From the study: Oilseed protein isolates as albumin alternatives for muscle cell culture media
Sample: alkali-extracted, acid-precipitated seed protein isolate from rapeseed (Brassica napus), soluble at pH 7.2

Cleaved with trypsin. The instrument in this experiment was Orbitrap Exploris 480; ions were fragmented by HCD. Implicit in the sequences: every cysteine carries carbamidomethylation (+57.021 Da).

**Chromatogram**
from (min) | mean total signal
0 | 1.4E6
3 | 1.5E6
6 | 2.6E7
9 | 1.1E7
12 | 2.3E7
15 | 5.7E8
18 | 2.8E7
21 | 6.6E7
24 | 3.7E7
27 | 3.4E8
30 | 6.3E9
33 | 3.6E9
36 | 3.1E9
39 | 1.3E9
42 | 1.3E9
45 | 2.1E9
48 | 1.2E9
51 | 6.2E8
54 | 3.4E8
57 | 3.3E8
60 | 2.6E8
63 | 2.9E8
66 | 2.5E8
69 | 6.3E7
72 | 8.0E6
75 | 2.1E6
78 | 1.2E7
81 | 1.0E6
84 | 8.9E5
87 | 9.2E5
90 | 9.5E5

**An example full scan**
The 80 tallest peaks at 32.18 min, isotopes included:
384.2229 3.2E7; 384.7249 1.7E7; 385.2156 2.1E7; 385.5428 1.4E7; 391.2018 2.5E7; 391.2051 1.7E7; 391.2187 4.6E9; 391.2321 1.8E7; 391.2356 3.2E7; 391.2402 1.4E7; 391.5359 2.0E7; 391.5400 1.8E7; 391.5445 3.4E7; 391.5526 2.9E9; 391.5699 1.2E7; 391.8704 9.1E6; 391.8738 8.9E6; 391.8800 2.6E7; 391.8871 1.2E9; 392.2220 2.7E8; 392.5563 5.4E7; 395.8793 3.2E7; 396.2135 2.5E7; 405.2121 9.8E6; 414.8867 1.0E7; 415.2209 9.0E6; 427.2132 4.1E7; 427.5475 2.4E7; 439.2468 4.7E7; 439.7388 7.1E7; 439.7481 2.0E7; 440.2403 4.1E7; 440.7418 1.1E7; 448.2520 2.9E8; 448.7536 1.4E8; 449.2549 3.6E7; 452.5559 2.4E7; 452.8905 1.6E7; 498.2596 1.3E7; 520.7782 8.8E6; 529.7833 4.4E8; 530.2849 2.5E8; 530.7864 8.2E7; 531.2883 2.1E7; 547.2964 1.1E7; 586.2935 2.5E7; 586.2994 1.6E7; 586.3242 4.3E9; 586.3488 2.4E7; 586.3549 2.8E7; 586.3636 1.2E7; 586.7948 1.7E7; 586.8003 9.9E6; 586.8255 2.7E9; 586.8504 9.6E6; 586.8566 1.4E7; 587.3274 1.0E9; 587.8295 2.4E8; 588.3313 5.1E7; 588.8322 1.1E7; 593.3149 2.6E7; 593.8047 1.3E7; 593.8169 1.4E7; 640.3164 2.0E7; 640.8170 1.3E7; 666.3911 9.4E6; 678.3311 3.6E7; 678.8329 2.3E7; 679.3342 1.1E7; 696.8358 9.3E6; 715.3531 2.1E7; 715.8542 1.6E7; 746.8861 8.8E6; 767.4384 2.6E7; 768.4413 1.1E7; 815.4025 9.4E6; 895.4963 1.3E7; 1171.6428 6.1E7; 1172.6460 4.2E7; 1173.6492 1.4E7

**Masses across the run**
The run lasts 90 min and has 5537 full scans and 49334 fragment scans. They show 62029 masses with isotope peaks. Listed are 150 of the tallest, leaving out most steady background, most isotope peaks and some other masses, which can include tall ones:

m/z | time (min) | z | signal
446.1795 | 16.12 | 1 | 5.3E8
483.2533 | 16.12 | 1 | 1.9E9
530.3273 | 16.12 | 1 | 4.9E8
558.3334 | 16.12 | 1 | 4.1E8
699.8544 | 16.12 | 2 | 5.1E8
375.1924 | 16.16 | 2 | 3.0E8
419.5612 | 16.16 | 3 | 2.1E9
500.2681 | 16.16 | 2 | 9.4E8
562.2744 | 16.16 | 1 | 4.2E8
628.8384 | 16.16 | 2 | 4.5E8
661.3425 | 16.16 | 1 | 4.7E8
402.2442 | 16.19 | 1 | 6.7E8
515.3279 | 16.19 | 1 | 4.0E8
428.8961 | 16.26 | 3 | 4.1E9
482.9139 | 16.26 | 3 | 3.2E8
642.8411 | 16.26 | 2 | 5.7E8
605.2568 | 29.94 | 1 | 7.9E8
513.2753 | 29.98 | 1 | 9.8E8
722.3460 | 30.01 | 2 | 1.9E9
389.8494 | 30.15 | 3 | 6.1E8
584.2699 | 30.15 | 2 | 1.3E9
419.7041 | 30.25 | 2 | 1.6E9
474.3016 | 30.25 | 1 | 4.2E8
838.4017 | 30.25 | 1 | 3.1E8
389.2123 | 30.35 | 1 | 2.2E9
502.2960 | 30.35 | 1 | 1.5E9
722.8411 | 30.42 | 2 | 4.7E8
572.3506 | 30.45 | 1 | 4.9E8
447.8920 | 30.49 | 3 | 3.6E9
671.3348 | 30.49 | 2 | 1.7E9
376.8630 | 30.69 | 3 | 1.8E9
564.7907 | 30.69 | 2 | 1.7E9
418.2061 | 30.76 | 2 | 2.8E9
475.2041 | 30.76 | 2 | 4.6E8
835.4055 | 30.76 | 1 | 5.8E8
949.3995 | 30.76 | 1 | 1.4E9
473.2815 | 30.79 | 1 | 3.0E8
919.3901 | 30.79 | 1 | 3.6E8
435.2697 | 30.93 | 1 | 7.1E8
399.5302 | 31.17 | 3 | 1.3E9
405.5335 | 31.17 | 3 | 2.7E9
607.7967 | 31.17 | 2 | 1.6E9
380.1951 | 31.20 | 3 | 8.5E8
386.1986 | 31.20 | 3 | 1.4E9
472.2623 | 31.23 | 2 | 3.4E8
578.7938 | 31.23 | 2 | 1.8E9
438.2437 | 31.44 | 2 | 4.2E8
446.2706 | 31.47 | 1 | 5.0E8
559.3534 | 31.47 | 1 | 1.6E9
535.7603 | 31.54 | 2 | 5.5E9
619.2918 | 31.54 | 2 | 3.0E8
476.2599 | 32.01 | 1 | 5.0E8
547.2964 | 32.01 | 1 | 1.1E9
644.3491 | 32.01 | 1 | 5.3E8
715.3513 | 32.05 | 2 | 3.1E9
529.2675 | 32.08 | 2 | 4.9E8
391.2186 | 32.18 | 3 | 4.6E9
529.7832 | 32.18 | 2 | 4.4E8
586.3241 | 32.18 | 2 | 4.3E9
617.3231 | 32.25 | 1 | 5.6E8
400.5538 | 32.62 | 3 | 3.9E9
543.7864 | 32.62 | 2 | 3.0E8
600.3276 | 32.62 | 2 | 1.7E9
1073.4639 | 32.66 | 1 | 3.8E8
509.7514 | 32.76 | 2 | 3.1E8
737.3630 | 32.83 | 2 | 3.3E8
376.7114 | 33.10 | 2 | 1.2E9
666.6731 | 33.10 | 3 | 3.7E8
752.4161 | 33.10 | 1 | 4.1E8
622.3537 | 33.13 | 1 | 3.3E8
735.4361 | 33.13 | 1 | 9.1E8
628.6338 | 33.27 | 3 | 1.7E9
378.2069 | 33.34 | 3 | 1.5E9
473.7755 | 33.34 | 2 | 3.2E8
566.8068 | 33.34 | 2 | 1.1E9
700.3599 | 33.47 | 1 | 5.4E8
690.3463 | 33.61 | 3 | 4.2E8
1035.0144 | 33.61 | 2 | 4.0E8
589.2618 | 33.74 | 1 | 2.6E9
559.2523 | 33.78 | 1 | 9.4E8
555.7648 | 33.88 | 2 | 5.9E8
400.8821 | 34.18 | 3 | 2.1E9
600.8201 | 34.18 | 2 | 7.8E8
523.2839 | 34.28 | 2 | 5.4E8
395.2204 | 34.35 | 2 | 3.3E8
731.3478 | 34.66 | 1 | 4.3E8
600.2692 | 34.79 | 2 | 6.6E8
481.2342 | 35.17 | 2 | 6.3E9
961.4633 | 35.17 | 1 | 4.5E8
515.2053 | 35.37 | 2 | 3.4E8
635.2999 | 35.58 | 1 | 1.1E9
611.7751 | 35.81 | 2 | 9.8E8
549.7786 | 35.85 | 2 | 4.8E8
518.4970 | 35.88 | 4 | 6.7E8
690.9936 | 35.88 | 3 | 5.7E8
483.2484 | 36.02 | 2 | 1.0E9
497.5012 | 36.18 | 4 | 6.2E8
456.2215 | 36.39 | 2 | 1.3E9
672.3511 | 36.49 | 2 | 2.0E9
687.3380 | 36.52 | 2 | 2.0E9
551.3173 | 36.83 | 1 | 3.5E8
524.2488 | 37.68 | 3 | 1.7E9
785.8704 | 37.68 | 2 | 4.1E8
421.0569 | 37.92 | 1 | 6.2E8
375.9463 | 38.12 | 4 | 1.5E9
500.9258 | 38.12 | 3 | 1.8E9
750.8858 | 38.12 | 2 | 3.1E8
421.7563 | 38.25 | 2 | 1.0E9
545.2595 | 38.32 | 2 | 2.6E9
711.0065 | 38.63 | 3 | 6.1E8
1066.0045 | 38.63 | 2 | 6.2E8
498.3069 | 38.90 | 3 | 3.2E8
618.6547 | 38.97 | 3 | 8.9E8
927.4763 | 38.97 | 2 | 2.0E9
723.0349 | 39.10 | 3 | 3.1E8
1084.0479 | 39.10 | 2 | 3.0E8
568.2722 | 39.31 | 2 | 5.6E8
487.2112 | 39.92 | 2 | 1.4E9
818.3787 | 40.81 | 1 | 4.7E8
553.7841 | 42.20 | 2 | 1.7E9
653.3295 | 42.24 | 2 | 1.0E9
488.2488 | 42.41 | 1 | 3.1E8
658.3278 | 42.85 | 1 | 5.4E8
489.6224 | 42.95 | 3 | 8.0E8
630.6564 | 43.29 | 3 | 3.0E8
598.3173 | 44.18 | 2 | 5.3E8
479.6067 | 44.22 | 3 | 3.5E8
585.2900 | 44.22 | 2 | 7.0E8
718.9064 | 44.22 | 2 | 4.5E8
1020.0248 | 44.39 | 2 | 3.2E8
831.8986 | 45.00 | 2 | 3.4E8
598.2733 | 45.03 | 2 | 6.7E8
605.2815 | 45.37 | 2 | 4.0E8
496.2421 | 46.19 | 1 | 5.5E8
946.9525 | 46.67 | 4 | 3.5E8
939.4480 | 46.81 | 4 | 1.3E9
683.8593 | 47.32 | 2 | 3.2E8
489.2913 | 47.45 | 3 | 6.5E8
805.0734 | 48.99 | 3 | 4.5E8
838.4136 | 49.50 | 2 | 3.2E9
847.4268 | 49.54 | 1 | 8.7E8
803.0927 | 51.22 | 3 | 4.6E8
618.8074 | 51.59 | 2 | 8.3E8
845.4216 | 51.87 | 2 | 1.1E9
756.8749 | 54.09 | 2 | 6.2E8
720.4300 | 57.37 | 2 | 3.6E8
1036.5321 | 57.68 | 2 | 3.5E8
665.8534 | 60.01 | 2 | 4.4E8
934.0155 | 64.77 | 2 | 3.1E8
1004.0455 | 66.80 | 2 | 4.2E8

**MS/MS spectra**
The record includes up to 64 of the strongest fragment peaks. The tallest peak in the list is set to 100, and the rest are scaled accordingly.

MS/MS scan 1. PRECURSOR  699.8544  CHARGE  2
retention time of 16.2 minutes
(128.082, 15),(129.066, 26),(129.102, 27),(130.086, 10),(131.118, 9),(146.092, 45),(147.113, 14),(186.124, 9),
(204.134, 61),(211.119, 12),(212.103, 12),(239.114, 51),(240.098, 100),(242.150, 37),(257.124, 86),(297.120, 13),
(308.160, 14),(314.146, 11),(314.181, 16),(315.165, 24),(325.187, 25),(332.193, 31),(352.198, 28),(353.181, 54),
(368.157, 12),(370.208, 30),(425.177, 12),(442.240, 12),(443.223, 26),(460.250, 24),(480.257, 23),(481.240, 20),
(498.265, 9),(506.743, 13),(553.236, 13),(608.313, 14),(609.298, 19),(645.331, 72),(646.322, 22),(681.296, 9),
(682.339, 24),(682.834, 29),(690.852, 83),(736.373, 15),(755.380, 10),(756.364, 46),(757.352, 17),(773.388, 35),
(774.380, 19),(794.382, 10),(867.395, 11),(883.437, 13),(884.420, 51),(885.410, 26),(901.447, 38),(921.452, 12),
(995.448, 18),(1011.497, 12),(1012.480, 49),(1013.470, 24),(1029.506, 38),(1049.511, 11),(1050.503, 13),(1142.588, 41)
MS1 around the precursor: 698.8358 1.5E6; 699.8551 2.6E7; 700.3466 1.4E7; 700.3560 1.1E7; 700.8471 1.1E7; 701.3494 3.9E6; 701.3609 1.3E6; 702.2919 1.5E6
Top hit: QQIQQQGQQQGK
Chance of being right: 99%
Protein: Napin-2 (P01090) (or a close relative)
Matched peaks: {"129.102": "y1-H2O", "130.086": "y1-NH3", "147.113": "y1", "186.124": "y2-H2O", "204.134": "y2", "239.114": "b2-H2O", "240.098": "b2-NH3", "242.150": "internal QI", "257.124": "b2", "314.146": "internal QQG", "314.181": "y3-H2O", "315.165": "y3-NH3", "332.193": "y3", "352.198": "b3-H2O", "353.181": "b3-NH3", "370.208": "b3", "442.240": "y4-H2O", "443.223": "y4-NH3", "460.250": "y4", "480.257": "b4-H2O", "481.240": "b4-NH3", "498.265": "b4", "506.743": "y9-NH3²⁺", "608.313": "b5-H2O", "609.298": "b5-NH3", "645.331": "y6", "690.852": "precursor-H2O²⁺", "736.373": "b6-H2O", "756.364": "y7-NH3", "773.388": "y7", "794.382": "b7-NH3", "884.420": "y8-NH3", "901.447": "y8", "921.452": "b8-H2O", "1012.480": "y9-NH3", "1029.506": "y9", "1049.511": "b9-H2O", "1050.503": "b9-NH3", "1142.588": "y10"}

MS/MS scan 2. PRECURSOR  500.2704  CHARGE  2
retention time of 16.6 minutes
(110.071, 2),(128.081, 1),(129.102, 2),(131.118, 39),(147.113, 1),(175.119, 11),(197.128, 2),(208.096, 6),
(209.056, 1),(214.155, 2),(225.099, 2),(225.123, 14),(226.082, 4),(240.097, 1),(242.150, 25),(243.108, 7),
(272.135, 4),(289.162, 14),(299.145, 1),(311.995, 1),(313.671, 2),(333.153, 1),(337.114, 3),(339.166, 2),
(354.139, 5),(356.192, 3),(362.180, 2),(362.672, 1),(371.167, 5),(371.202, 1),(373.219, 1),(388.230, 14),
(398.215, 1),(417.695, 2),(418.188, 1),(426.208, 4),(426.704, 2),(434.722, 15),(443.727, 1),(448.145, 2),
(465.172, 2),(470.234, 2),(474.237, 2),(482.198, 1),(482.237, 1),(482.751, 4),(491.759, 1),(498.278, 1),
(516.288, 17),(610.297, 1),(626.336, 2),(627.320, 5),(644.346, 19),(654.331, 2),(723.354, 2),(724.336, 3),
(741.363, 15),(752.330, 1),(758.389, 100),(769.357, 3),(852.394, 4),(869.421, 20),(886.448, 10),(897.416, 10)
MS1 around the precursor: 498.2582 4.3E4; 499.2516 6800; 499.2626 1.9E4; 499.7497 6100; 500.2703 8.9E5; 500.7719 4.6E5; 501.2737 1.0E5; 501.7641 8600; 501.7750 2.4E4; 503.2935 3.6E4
Top hit: LQNQQVNR
Chance of being right: 99%
Protein: Cruciferin CRU4 (CRU4, P33522)
Matched peaks: {"175.119": "y1", "214.155": "a2", "225.123": "b2-NH3", "242.150": "b2", "243.108": "internal QN", "272.135": "y2-NH3", "289.162": "y2", "339.166": "b3-NH3", "356.192": "b3", "371.167": "internal QNQ", "371.202": "y3-NH3", "388.230": "y3", "443.727": "y7²⁺", "470.234": "internal NQQV", "491.759": "precursor-NH3²⁺", "498.278": "y4-H2O", "516.288": "y4", "627.320": "y5-NH3", "644.346": "y5", "741.363": "y6-NH3", "758.389": "y6", "869.421": "y7-NH3", "886.448": "y7"}

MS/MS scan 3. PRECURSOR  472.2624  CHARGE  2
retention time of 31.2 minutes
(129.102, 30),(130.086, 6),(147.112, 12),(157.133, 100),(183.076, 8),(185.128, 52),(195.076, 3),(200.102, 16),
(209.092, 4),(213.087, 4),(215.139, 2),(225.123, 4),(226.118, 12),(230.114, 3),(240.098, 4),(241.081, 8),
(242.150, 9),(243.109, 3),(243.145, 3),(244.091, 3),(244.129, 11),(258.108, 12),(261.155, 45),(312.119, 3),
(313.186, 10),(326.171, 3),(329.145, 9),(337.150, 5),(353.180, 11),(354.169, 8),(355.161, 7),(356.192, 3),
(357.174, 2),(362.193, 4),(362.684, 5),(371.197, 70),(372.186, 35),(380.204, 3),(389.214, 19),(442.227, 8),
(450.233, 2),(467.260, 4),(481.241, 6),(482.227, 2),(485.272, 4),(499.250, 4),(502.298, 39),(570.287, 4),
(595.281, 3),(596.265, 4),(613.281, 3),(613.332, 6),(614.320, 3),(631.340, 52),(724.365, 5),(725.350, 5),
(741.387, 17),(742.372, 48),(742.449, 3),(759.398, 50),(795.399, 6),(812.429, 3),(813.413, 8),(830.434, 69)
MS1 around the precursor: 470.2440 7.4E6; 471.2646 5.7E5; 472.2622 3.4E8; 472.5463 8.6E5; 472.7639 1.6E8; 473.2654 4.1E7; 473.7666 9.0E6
Top hit: LAQELQNK
Chance of being right: 99%
Protein: 11S globulin (BnaA08g13680D, A0A078FMU9)
Matched peaks: {"129.102": "y1-H2O", "130.086": "y1-NH3", "147.112": "y1", "157.133": "a2", "185.128": "b2", "200.102": "internal AQ", "230.114": "internal QE-CO", "240.098": "internal QE-H2O", "242.150": "internal LQ", "243.109": "internal QN", "243.145": "y2-H2O", "244.129": "y2-NH3", "258.108": "internal QE", "261.155": "y2", "313.186": "b3", "329.145": "internal AQE", "356.192": "internal LQN", "371.197": "y6-H2O²⁺", "372.186": "y3-NH3", "380.204": "y6²⁺", "389.214": "y3", "442.227": "b4", "485.272": "y4-NH3", "499.250": "internal QELQ", "502.298": "y4", "613.332": "y5-H2O", "631.340": "y5", "741.387": "y6-H2O", "742.372": "y6-NH3", "759.398": "y6", "812.429": "y7-H2O", "813.413": "y7-NH3", "830.434": "y7"}

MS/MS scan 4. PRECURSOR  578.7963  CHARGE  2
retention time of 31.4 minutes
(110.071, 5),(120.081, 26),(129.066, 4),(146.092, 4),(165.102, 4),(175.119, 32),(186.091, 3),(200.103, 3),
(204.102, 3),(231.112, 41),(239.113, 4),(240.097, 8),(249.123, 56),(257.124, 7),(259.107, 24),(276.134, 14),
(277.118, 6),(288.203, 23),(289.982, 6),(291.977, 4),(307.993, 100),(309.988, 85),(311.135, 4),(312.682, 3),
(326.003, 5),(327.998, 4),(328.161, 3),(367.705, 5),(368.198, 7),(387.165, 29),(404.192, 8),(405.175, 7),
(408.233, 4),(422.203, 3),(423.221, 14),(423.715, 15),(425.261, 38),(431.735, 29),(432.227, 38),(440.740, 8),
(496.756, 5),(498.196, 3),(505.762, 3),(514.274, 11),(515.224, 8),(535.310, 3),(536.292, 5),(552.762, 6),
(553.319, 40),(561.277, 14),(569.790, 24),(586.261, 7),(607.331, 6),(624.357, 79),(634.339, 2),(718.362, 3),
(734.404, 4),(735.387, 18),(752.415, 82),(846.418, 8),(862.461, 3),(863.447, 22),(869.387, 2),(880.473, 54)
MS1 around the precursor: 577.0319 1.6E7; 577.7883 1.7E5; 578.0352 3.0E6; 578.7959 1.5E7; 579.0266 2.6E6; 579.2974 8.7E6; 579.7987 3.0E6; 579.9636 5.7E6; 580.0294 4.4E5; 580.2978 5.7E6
Top hit: EFQQAQHLR
Chance of being right: 99%
Protein: Napin-3 (P80208)
Matched peaks: {"110.071": "immonium H", "120.081": "immonium F", "175.119": "y1", "200.103": "internal QA", "249.123": "a2", "257.124": "internal QQ", "259.107": "b2-H2O", "276.134": "internal FQ", "277.118": "b2", "288.203": "y2", "312.682": "y5²⁺", "328.161": "internal QQA", "368.198": "y6-NH3²⁺", "387.165": "b3-H2O", "404.192": "internal FQQ", "405.175": "b3", "408.233": "y3-NH3", "425.261": "y3", "432.227": "y7-NH3²⁺", "440.740": "y7²⁺", "505.762": "y8-NH3²⁺", "514.274": "y8²⁺", "515.224": "b4-H2O", "535.310": "y4-H2O", "536.292": "y4-NH3", "553.319": "y4", "569.790": "precursor-H2O²⁺", "586.261": "b5-H2O", "607.331": "y5-NH3", "624.357": "y5", "735.387": "y6-NH3", "752.415": "y6", "863.447": "y7-NH3", "869.387": "b7", "880.473": "y7"}

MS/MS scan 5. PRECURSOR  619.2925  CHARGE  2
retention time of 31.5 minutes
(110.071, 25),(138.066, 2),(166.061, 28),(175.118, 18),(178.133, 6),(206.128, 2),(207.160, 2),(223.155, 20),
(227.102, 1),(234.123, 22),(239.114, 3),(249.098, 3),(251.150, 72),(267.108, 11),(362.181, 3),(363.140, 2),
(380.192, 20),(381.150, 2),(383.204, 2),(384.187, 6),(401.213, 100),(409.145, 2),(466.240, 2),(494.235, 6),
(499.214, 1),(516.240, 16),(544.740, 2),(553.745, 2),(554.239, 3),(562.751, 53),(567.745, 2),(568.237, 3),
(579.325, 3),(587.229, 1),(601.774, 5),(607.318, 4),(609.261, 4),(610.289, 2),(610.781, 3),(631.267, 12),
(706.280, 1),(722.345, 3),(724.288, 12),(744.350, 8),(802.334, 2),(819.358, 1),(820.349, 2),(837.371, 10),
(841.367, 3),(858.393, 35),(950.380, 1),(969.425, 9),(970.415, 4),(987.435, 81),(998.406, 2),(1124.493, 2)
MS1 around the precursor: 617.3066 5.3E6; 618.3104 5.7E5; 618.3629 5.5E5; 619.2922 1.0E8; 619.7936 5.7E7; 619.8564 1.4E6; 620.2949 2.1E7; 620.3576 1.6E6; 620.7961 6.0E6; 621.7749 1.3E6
Top hit: LHENIDDPER
Chance of being right: 90%
Also possible: IHENIDDPER [10%]
These differ only by I and L, which have the same mass.
Protein: 11S globulin (BnaC08g43570D, A0A078FAN5)
Matched peaks for the leading candidate: {"110.071": "immonium H", "175.118": "y1", "223.155": "a2", "227.102": "internal PE", "239.114": "internal HE-CO", "249.098": "internal HE-H2O", "251.150": "b2", "267.108": "internal HE", "362.181": "b3-H2O", "363.140": "internal HEN-H2O", "380.192": "b3", "381.150": "internal HEN", "383.204": "y3-H2O", "384.187": "y3-NH3", "401.213": "y3", "466.240": "a4", "494.235": "b4", "499.214": "y4-NH3", "516.240": "y4", "553.745": "y9-H2O²⁺", "554.239": "y9-NH3²⁺", "562.751": "y9²⁺", "579.325": "a5", "607.318": "b5", "610.289": "precursor-H2O²⁺", "610.781": "precursor-NH3²⁺", "631.267": "y5", "722.345": "b6", "744.350": "y6", "819.358": "b7-H2O", "820.349": "b7-NH3", "837.371": "b7", "841.367": "y7-NH3", "858.393": "y7", "969.425": "y8-H2O", "970.415": "y8-NH3", "987.435": "y8", "1124.493": "y9"}

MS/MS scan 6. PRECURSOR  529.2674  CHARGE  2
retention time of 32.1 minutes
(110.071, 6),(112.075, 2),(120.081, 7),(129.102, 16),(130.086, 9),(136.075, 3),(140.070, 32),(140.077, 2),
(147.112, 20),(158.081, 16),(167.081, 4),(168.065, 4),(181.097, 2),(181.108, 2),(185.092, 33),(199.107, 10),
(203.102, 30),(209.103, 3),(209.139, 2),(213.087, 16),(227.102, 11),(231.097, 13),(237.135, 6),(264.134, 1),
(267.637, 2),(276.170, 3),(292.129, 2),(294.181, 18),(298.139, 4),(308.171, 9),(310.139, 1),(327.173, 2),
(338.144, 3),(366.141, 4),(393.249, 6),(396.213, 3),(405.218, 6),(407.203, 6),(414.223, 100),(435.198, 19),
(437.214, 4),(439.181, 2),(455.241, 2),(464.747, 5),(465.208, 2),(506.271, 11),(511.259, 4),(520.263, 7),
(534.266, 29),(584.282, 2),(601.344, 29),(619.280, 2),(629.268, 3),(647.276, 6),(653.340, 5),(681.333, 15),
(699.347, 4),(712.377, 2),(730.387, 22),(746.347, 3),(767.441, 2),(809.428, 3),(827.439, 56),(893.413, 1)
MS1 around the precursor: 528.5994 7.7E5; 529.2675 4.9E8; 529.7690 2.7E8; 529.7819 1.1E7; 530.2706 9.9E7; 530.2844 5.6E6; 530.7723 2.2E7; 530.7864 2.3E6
Top hit: ETPEAHVFK
Chance of being right: 99%
Protein: hypothetical protein (DARMORV10_A06P20970.1, A0A816SWR0) (or a close relative)
Matched peaks: {"110.071": "immonium H", "120.081": "immonium F", "129.102": "y1-H2O", "130.086": "y1-NH3", "147.112": "y1", "181.097": "internal TP-H2O", "181.108": "internal AH-CO", "199.107": "internal TP", "203.102": "a2", "209.103": "internal AH", "209.139": "internal HV-CO", "213.087": "b2-H2O", "227.102": "internal PE", "231.097": "b2", "237.135": "internal HV", "276.170": "y2-H2O", "294.181": "y2", "298.139": "internal PEA", "308.171": "internal AHV", "310.139": "b3-H2O", "338.144": "internal EAH", "393.249": "y3", "405.218": "y7-H2O²⁺", "414.223": "y7²⁺", "435.198": "internal PEAH", "437.214": "internal EAHV", "439.181": "b4-H2O", "455.241": "internal AHVF", "464.747": "y8²⁺", "520.263": "precursor-H2O²⁺", "534.266": "internal PEAHV", "601.344": "y5", "647.276": "b6-H2O", "681.333": "internal PEAHVF", "712.377": "y6-H2O", "730.387": "y6", "746.347": "b7-H2O", "809.428": "y7-H2O", "827.439": "y7", "893.413": "b8-H2O"}

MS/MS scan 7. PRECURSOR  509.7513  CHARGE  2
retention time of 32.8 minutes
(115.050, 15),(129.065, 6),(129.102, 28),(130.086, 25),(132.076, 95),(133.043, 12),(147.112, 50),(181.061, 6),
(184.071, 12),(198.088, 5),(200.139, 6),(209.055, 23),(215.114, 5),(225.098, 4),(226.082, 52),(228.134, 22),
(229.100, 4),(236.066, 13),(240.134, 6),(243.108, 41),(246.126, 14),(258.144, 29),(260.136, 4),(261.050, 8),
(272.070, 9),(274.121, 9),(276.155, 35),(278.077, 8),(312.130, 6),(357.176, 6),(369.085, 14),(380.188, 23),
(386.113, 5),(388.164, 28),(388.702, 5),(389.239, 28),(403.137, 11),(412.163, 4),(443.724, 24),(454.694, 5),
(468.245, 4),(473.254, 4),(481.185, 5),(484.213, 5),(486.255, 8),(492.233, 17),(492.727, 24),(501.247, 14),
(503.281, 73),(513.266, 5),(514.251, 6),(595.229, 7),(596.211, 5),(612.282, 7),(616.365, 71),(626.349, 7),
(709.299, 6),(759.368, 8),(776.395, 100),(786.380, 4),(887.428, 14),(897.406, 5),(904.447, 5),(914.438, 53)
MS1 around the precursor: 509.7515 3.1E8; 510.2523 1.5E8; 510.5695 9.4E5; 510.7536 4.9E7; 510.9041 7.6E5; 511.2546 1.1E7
Top hit: NQCINLEK
Chance of being right: 99%
Protein: Defensin-like protein 1 (AFP1, P69240)
Matched peaks: {"129.102": "y1-H2O", "130.086": "y1-NH3", "133.043": "immonium C(cam)", "147.112": "y1", "200.139": "internal IN-CO", "215.114": "a2", "225.098": "b2-H2O", "226.082": "b2-NH3", "228.134": "internal IN", "243.108": "b2", "246.126": "internal CI-CO", "258.144": "y2-H2O", "274.121": "internal CI", "276.155": "y2", "357.176": "internal NLE", "380.188": "y6-NH3²⁺", "386.113": "b3-NH3", "388.164": "internal CIN", "388.702": "y6²⁺", "389.239": "y3", "403.137": "b3", "443.724": "y7-H2O²⁺", "486.255": "y4-NH3", "501.247": "internal CINL", "503.281": "y4", "616.365": "y5", "759.368": "y6-NH3", "776.395": "y6", "887.428": "y7-NH3", "904.447": "y7"}

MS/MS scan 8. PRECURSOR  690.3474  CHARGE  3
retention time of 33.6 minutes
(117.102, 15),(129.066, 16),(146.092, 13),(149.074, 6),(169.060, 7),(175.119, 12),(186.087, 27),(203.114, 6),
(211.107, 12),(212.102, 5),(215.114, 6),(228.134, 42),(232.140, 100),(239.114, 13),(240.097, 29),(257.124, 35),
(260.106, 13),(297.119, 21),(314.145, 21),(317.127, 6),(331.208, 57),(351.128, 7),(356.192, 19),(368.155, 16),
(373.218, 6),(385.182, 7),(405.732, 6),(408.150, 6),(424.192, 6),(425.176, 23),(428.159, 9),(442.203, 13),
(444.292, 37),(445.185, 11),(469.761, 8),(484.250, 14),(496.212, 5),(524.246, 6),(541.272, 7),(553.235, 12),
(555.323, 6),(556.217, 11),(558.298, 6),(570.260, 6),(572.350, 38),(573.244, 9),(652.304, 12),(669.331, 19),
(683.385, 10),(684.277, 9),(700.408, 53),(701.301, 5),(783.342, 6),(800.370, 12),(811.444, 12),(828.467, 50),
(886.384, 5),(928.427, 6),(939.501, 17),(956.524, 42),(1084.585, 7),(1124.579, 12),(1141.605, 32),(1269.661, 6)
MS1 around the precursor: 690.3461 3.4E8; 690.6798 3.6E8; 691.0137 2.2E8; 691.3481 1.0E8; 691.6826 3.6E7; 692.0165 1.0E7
Top hit: VQQQGQMQGQQQQQIVGR
Chance of being right: 99%
Protein: BnaC01g19310D protein (BnaC01g19310D, A0A078GVU3)
Matched peaks: {"175.119": "y1", "186.087": "internal QG", "211.107": "b2-NH3", "215.114": "y2-NH3", "228.134": "b2", "232.140": "y2", "257.124": "internal QQ", "260.106": "internal QM", "314.145": "internal QQG", "317.127": "internal GQM", "331.208": "y3", "356.192": "b3", "385.182": "internal QQQ", "442.203": "internal QQQG", "444.292": "y4", "445.185": "internal QGQM", "484.250": "b4", "524.246": "b5-NH3", "541.272": "b5", "555.323": "y5-NH3", "572.350": "y5", "652.304": "b6-NH3", "669.331": "b6", "683.385": "y6-NH3", "700.408": "y6", "783.342": "b7-NH3", "800.370": "b7", "811.444": "y7-NH3", "828.467": "y7", "928.427": "b8", "939.501": "y8-NH3", "956.524": "y8", "1084.585": "y9", "1124.579": "y10-NH3", "1141.605": "y10", "1269.661": "y11"}

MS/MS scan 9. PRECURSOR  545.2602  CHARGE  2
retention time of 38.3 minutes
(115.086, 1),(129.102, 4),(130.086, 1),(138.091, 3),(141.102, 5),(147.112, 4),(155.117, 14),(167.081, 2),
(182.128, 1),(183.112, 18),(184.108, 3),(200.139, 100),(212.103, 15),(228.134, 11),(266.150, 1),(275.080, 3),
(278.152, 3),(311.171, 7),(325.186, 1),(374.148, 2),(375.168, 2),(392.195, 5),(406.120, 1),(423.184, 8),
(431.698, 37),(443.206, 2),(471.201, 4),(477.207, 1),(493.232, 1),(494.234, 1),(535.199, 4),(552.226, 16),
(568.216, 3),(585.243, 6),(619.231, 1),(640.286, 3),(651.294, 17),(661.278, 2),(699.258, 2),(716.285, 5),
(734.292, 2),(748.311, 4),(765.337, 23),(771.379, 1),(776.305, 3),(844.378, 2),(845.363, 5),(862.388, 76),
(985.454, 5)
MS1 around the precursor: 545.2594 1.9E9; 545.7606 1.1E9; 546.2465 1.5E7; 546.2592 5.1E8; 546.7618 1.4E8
Top hit: NLPNVCNMK
Chance of being right: 99%
Protein: Napin-1A (P24565)
Matched peaks: {"129.102": "y1-H2O", "130.086": "y1-NH3", "147.112": "y1", "184.108": "internal PN-CO", "200.139": "a2", "212.103": "internal PN", "228.134": "b2", "275.080": "internal CN", "278.152": "y2", "311.171": "internal PNV", "325.186": "b3", "374.148": "internal NVC", "375.168": "y3-NH3", "392.195": "y3", "406.120": "internal CNM", "423.184": "y7-NH3²⁺", "431.698": "y7²⁺", "471.201": "internal PNVC", "535.199": "y4-NH3", "552.226": "y4", "585.243": "internal PNVCN", "651.294": "y5", "716.285": "internal PNVCNM", "748.311": "y6-NH3", "765.337": "y6", "845.363": "y7-NH3", "862.388": "y7"}

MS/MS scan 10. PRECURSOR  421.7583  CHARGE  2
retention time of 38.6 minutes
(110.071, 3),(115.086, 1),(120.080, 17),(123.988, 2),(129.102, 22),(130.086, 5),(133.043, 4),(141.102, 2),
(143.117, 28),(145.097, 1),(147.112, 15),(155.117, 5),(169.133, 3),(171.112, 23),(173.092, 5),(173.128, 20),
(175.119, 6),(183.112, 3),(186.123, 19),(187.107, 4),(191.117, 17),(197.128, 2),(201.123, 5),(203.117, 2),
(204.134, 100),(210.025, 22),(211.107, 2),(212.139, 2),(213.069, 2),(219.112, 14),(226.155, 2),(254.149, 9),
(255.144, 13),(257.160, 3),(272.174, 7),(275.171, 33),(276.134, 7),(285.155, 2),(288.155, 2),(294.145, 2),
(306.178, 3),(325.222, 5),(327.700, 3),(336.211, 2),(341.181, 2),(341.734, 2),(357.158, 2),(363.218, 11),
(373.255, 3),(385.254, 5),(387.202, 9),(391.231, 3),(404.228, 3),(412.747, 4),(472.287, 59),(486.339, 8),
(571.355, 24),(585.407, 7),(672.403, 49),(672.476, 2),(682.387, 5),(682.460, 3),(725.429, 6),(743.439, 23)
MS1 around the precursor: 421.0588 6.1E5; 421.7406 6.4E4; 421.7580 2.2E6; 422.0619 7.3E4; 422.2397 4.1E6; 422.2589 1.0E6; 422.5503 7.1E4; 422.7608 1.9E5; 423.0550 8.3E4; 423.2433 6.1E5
Top hit: VATVSLPR
Chance of being right: 99%
Protein: Trypsin (P00761, Sus scrofa), a common contaminant
Matched peaks: {"143.117": "a2", "145.097": "internal AT-CO", "171.112": "b2", "173.092": "internal AT", "173.128": "internal TV-CO", "175.119": "y1", "183.112": "internal TV-H2O", "187.107": "internal VS", "201.123": "internal TV", "254.149": "b3-H2O", "255.144": "y2-NH3", "272.174": "y2", "288.155": "internal TVS", "327.700": "y6-H2O²⁺", "363.218": "y7-H2O²⁺", "385.254": "y3", "472.287": "y4", "672.403": "y6", "725.429": "y7-H2O", "743.439": "y7"}
Further peaks fit a co-eluting peptide: CPVLVVR/2 at m/z 421.75, with b3 357.158, y3 373.255, y4 486.339, y5 585.407, y6 682.460

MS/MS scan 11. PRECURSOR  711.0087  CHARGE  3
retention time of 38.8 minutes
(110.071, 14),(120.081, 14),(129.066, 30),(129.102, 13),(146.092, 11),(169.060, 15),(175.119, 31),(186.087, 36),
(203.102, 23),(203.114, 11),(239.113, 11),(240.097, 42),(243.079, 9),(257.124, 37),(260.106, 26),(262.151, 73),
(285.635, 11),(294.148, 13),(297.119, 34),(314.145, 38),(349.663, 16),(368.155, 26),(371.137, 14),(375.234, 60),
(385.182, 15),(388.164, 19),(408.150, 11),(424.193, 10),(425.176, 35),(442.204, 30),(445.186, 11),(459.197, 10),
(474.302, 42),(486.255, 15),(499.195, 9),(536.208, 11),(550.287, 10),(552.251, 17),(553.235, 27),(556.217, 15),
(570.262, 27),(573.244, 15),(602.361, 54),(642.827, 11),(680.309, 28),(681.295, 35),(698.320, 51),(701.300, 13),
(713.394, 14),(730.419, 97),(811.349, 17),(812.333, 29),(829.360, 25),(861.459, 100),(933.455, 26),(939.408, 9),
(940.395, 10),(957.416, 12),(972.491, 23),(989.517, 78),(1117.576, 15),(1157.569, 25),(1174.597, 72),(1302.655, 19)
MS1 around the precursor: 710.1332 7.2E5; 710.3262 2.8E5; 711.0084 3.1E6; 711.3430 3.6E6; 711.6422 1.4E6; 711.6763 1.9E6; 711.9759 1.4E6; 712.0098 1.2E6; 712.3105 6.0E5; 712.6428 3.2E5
Top hit: QQQGQQMQGQQMQQVISR
Chance of being right: 99%
Protein: Napin embryo-specific (P09893)
Matched peaks: {"175.119": "y1", "186.087": "internal QG", "239.113": "b2-H2O", "240.097": "b2-NH3", "257.124": "b2", "260.106": "internal QM", "262.151": "y2", "314.145": "internal QQG", "368.155": "b3-NH3", "375.234": "y3", "385.182": "b3", "388.164": "internal QQM", "424.193": "b4-H2O", "425.176": "b4-NH3", "442.204": "b4", "445.186": "internal GQQM", "474.302": "y4", "486.255": "y8-H2O²⁺", "550.287": "y9-H2O²⁺", "552.251": "b5-H2O", "553.235": "b5-NH3", "570.262": "b5", "602.361": "y5", "642.827": "y11-H2O²⁺", "680.309": "b6-H2O", "681.295": "b6-NH3", "698.320": "b6", "713.394": "y6-NH3", "730.419": "y6", "811.349": "b7-H2O", "812.333": "b7-NH3", "829.360": "b7", "861.459": "y7", "939.408": "b8-H2O", "940.395": "b8-NH3", "957.416": "b8", "972.491": "y8-NH3", "989.517": "y8", "1117.576": "y9", "1157.569": "y10-NH3", "1174.597": "y10", "1302.655": "y11"}

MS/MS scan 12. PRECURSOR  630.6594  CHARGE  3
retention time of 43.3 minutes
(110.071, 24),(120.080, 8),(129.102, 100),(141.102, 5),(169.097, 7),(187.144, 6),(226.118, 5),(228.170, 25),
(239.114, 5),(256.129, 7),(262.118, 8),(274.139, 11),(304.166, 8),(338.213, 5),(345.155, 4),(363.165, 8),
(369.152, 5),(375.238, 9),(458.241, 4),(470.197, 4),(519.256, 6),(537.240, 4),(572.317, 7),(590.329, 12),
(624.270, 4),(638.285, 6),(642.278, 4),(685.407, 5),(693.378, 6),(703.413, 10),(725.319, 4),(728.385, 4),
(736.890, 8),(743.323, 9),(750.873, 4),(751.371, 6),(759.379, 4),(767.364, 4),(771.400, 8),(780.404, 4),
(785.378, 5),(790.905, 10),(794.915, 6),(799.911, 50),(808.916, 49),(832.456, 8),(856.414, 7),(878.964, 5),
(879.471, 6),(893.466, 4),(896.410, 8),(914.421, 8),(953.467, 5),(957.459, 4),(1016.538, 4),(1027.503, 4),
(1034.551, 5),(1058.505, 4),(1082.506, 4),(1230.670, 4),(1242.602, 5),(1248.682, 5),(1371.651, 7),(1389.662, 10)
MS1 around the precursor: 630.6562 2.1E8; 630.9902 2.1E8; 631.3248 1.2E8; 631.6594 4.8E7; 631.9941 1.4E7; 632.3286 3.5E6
Top hit: VKFNTIETTLTHSSGPAS
Chance of being right: 99%
Protein: Cruciferin (CRUA, P11090) (or a close relative)
Matched peaks: {"110.071": "immonium H", "120.080": "immonium F", "141.102": "internal PA-CO", "169.097": "internal PA", "226.118": "internal GPA", "228.170": "b2", "239.114": "internal TH", "256.129": "y3-H2O", "262.118": "internal FN", "274.139": "y3", "363.165": "y8-H2O²⁺", "369.152": "internal HSSG", "375.238": "b3", "572.317": "b5-H2O", "590.329": "b5", "624.270": "y7-H2O", "642.278": "y7", "685.407": "b6-H2O", "693.378": "b12²⁺", "703.413": "b6", "725.319": "y8-H2O", "736.890": "b13²⁺", "771.400": "b14-H2O²⁺", "780.404": "b14²⁺", "799.911": "b15-H2O²⁺", "808.916": "b15²⁺", "832.456": "b7", "856.414": "y9", "957.459": "y10", "1016.538": "b9-H2O", "1034.551": "b9", "1058.505": "y11", "1230.670": "b11-H2O", "1248.682": "b11"}

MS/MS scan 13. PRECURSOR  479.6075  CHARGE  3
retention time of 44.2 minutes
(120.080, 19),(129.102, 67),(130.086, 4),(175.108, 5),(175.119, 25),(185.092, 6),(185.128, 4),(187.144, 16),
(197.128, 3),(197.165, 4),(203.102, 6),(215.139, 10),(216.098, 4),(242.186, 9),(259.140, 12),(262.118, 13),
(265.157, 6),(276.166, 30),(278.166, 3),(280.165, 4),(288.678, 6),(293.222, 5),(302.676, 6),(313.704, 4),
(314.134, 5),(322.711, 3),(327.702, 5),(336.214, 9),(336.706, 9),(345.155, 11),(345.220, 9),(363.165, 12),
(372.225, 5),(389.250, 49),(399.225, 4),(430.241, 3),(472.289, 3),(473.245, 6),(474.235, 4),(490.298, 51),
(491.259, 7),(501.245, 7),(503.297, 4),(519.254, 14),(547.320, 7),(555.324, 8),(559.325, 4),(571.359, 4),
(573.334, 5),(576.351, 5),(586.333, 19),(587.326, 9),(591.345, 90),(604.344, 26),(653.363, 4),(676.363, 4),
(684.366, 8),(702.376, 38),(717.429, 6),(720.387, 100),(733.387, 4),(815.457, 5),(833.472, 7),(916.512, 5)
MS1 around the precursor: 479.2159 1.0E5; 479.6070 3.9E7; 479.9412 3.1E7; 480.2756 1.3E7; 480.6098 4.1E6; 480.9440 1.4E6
Top hit: IKFNTLETTLTR
Chance of being right: 99%
Protein: Cruciferin CRU1 (CRU1, P33525)
Matched peaks: {"120.080": "immonium F", "175.108": "internal TT-CO", "175.119": "y1", "185.092": "internal TT-H2O", "187.144": "internal TL-CO", "197.128": "internal TL-H2O", "203.102": "internal TT", "215.139": "internal TL", "216.098": "internal NT", "242.186": "b2", "259.140": "y2-NH3", "262.118": "internal FN", "276.166": "y2", "302.676": "b5²⁺", "345.155": "internal FNT-H2O", "363.165": "internal FNT", "372.225": "b3-NH3", "389.250": "b3", "472.289": "y4-H2O", "490.298": "y4", "491.259": "internal KFNT", "503.297": "b4", "573.334": "y5-H2O", "576.351": "a5", "586.333": "b5-H2O", "591.345": "y5", "604.344": "b5", "653.363": "y11-H2O²⁺", "702.376": "y6-H2O", "717.429": "b6", "720.387": "y6", "815.457": "y7-H2O", "833.472": "y7", "916.512": "y8-H2O"}

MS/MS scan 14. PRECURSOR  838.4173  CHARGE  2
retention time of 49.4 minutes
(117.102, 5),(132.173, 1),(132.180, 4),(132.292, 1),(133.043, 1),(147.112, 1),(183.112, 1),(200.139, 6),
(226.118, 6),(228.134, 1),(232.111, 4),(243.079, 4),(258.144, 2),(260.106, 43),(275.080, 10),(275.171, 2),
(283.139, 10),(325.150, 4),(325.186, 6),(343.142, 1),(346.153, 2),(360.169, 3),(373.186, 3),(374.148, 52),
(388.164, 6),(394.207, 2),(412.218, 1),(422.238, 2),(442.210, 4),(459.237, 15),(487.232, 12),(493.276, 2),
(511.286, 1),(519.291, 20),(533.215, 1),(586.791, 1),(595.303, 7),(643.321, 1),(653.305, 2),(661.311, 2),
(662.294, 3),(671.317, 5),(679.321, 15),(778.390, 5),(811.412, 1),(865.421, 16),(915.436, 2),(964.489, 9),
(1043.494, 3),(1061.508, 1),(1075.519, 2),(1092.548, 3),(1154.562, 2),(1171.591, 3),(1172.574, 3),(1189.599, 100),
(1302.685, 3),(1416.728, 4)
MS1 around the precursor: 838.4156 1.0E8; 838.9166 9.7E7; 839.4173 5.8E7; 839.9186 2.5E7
Top hit: VCNIPQVSVCPFQK
Chance of being right: 99%
Protein: Napin (NAP1, P17333) (or a close relative)
Matched peaks: {"133.043": "immonium C(cam)", "147.112": "y1", "200.139": "internal NI-CO", "226.118": "internal PQ", "228.134": "internal NI", "232.111": "a2", "258.144": "y2-NH3", "260.106": "b2", "275.080": "internal CN", "275.171": "y2", "325.186": "internal NIP", "346.153": "a3", "373.186": "internal PFQ", "374.148": "b3", "388.164": "internal CNI", "412.218": "internal PQVS", "422.238": "y3", "459.237": "a4", "487.232": "b4", "511.286": "internal PQVSV", "519.291": "y4", "533.215": "internal CPFQ", "586.791": "y10-NH3²⁺", "595.303": "y10²⁺", "662.294": "y5-NH3", "671.317": "internal PQVSVC", "679.321": "y5", "778.390": "y6", "811.412": "b7", "865.421": "y7", "964.489": "y8", "1075.519": "y9-NH3", "1092.548": "y9", "1171.591": "y10-H2O", "1172.574": "y10-NH3", "1189.599": "y10", "1302.685": "y11", "1416.728": "y12"}

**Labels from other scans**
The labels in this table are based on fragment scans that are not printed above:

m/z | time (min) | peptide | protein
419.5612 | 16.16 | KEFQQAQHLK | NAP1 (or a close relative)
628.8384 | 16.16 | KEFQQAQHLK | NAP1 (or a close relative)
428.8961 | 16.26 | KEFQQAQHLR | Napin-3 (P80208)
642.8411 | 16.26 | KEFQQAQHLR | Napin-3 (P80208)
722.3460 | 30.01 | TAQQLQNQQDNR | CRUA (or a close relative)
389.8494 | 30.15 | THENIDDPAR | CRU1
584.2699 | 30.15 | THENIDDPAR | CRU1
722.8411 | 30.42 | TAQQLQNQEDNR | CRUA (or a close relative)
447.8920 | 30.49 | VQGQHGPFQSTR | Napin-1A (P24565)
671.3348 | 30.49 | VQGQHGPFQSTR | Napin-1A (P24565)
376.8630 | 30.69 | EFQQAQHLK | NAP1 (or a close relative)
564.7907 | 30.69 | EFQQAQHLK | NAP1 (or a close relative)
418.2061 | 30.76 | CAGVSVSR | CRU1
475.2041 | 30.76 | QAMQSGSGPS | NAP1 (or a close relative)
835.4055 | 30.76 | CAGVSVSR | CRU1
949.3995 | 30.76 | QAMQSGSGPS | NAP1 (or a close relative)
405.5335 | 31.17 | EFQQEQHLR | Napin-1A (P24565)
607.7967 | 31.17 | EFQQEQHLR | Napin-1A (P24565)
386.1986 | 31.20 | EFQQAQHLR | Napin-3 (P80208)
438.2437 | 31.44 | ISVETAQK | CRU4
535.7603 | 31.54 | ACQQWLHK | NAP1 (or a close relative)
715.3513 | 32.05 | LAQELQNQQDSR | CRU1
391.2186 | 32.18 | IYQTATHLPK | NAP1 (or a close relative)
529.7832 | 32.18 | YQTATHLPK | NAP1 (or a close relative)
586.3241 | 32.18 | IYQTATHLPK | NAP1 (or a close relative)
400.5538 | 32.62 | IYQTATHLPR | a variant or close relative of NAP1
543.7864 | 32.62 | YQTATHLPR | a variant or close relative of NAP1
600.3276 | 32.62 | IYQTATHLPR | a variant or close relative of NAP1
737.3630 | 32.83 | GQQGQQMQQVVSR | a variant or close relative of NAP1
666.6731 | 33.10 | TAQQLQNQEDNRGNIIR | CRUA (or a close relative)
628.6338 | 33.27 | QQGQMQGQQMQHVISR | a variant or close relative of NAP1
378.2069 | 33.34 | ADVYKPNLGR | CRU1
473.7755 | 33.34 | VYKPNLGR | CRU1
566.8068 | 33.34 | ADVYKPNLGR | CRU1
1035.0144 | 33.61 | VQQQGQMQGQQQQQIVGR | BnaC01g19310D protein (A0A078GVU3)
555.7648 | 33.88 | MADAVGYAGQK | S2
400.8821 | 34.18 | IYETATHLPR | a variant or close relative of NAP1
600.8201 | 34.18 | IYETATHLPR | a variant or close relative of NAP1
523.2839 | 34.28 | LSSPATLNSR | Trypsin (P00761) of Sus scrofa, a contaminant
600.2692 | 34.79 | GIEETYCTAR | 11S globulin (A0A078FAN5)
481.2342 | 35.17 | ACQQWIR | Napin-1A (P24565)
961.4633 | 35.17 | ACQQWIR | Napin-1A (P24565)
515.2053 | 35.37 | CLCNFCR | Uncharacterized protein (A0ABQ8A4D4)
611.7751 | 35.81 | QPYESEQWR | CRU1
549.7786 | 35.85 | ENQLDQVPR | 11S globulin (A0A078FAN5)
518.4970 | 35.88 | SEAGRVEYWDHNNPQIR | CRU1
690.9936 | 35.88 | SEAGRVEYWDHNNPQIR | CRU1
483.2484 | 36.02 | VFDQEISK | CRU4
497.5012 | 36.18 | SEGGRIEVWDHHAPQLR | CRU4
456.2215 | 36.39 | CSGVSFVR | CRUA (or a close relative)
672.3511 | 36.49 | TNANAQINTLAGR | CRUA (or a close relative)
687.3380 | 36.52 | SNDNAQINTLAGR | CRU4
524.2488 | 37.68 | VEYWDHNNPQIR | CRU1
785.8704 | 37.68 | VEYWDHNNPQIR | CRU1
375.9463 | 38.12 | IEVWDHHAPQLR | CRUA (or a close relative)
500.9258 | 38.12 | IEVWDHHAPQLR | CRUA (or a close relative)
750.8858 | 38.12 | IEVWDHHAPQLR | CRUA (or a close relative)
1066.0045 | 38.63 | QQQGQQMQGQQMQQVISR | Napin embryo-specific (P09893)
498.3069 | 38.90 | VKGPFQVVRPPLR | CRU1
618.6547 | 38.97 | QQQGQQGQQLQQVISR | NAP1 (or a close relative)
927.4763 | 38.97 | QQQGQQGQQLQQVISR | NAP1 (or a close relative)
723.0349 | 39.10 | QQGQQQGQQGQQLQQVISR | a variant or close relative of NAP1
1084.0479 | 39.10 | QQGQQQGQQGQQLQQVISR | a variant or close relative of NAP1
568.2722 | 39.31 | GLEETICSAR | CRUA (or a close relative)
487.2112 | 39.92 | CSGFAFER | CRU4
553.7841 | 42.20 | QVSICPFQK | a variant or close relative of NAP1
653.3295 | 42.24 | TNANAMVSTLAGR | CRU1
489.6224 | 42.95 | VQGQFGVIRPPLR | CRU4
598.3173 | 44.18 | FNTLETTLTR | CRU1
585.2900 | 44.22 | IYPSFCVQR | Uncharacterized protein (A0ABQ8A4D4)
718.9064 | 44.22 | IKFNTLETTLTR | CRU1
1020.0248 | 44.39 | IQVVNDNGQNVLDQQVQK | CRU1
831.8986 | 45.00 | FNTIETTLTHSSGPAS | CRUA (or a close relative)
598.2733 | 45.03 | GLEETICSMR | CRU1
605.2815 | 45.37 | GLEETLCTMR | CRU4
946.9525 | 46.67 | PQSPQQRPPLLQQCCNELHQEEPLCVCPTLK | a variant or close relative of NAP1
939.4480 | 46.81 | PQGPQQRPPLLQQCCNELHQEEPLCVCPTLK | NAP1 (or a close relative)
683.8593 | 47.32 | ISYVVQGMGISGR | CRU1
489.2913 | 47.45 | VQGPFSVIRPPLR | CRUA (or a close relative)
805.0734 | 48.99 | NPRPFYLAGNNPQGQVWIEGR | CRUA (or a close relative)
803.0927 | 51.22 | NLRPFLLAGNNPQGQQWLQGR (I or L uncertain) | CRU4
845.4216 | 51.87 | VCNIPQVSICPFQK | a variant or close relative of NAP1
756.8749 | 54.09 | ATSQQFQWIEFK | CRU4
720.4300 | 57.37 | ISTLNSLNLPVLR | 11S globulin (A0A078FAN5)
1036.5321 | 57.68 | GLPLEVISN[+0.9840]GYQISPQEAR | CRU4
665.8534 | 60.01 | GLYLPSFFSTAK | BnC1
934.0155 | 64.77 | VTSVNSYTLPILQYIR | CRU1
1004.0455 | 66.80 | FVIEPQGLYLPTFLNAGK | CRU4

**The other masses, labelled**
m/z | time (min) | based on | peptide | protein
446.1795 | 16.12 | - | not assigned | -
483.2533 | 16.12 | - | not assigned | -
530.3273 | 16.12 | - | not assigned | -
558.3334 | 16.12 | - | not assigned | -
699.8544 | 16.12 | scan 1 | QQIQQQGQQQGK | Napin-2 (P01090) (or a close relative)
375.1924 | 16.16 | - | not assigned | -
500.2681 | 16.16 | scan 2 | LQNQQVNR | CRU4
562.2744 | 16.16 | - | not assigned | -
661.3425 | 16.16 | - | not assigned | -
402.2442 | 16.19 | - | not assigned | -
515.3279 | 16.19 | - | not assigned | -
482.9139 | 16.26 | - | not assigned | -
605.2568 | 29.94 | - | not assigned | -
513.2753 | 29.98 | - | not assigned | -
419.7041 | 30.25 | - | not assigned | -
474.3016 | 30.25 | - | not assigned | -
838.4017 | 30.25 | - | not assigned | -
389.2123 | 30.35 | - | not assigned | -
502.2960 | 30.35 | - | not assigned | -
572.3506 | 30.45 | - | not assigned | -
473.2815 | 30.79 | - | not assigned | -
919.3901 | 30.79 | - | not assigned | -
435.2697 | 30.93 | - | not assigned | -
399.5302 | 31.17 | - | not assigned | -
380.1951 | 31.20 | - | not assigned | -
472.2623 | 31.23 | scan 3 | LAQELQNK | 11S globulin (A0A078FMU9)
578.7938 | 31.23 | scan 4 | EFQQAQHLR | Napin-3 (P80208)
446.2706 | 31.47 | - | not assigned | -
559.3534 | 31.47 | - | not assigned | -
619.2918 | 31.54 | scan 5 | LHENIDDPER | 11S globulin (A0A078FAN5)
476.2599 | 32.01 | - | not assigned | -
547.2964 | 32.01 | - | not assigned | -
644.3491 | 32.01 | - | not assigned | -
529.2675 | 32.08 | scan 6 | ETPEAHVFK | hypothetical protein (A0A816SWR0) (or a close relative)
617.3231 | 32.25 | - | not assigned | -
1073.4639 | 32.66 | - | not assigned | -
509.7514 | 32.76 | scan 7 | NQCINLEK | AFP1
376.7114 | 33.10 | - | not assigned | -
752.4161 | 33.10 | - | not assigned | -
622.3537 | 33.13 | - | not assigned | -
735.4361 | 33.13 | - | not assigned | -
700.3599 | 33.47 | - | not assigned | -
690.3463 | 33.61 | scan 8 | VQQQGQMQGQQQQQIVGR | BnaC01g19310D protein (A0A078GVU3)
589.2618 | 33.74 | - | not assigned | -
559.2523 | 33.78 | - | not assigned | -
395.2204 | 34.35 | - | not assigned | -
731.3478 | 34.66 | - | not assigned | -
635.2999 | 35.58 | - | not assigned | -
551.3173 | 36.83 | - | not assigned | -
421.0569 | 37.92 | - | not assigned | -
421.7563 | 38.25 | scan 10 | VATVSLPR | Trypsin (P00761) of Sus scrofa, a contaminant
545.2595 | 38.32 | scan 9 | NLPNVCNMK | Napin-1A (P24565)
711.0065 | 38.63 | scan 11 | QQQGQQMQGQQMQQVISR | Napin embryo-specific (P09893)
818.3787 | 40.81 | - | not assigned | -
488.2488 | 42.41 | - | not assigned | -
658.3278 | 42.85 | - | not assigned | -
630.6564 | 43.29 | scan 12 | VKFNTIETTLTHSSGPAS | CRUA (or a close relative)
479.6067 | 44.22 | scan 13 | IKFNTLETTLTR | CRU1
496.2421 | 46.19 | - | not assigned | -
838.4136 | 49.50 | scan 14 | VCNIPQVSVCPFQK | NAP1 (or a close relative)
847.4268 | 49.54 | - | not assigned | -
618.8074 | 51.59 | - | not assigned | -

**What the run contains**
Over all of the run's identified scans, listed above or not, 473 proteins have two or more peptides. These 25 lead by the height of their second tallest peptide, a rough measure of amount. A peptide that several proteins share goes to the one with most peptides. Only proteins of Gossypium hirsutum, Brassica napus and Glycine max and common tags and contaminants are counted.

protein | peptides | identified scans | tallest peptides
Napin (NAP1, P17333) | 134 | 891 | 5.5E9 4.6E9 3.9E9
Napin-1A (P24565) | 37 | 207 | 6.3E9 3.6E9 2.7E9
Cruciferin CRU1 (CRU1, P33525) | 158 | 824 | 3.1E9 2.8E9 1.7E9
Cruciferin (CRUA, P11090) | 159 | 772 | 2.0E9 1.9E9 1.8E9
Napin-3 (P80208) | 10 | 115 | 4.1E9 1.8E9 1.5E8
Cruciferin CRU4 (CRU4, P33522) | 140 | 801 | 2.0E9 1.4E9 1.0E9
Trypsin (P00761, Sus scrofa), a common contaminant | 9 | 64 | 1.0E9 5.4E8 1.8E8
11S globulin (BnaC08g43570D, A0A078FAN5) | 77 | 341 | 6.6E8 4.8E8 3.6E8
Uncharacterized protein (HID58_063467, A0ABQ8A4D4) | 11 | 48 | 7.0E8 3.4E8 2.6E8
Oleosin S2-2 (S2, C3S7F1) | 25 | 97 | 5.9E8 2.7E8 2.1E8
Napin embryo-specific (P09893) | 12 | 80 | 6.2E8 2.7E8 2.8E7
BnaC05g03600D protein (BnaC05g03600D, A0A078FAS4) | 40 | 195 | 2.5E8 2.3E8 1.8E8
11S globulin (BnaA08g13680D, A0A078FMU9) | 44 | 189 | 3.4E8 2.1E8 9.7E7
Jacalin-type lectin domain-containing protein (HID58_002894, A0ABQ8ENJ6) | 69 | 263 | 1.5E8 1.4E8 1.3E8
hypothetical protein (DARMORV10_A03P28880.1, A0A816WF81) | 16 | 52 | 1.8E8 1.4E8 1.1E8
Napin-2 (P01090) | 6 | 35 | 5.1E8 1.2E8 1.3E7
Defensin-like protein 1 (AFP1, P69240) | 8 | 27 | 3.1E8 1.1E8 9.5E7
hypothetical protein (BnaC03g61870D, A0A078HF78) | 66 | 219 | 1.8E8 9.4E7 8.5E7
BnaAnng05720D protein (BnaAnng05720D, A0A078HPD4) | 40 | 184 | 1.1E8 9.4E7 8.7E7
Peroxiredoxin (DARMORV10_C05P35800.1, A0A816L1W2) | 33 | 133 | 1.3E8 9.0E7 7.1E7
BnaC04g15710D protein (BnaC04g15710D, A0A078FTS7) | 41 | 186 | 2.6E8 8.9E7 8.2E7
hypothetical protein (BnaA01g24560D, A0A078H9R3) | 46 | 198 | 1.1E8 8.6E7 7.8E7
hypothetical protein (DARMORV10_A06P20970.1, A0A816SWR0) | 34 | 88 | 4.9E8 8.6E7 7.6E7
Late embryogenesis abundant protein 76 (P13934) | 15 | 51 | 9.8E7 8.0E7 4.1E7
Peptidyl-prolyl cis-trans isomerase (BnaC03g60160D, A0A078DMP0) | 15 | 60 | 9.6E7 7.0E7 2.7E7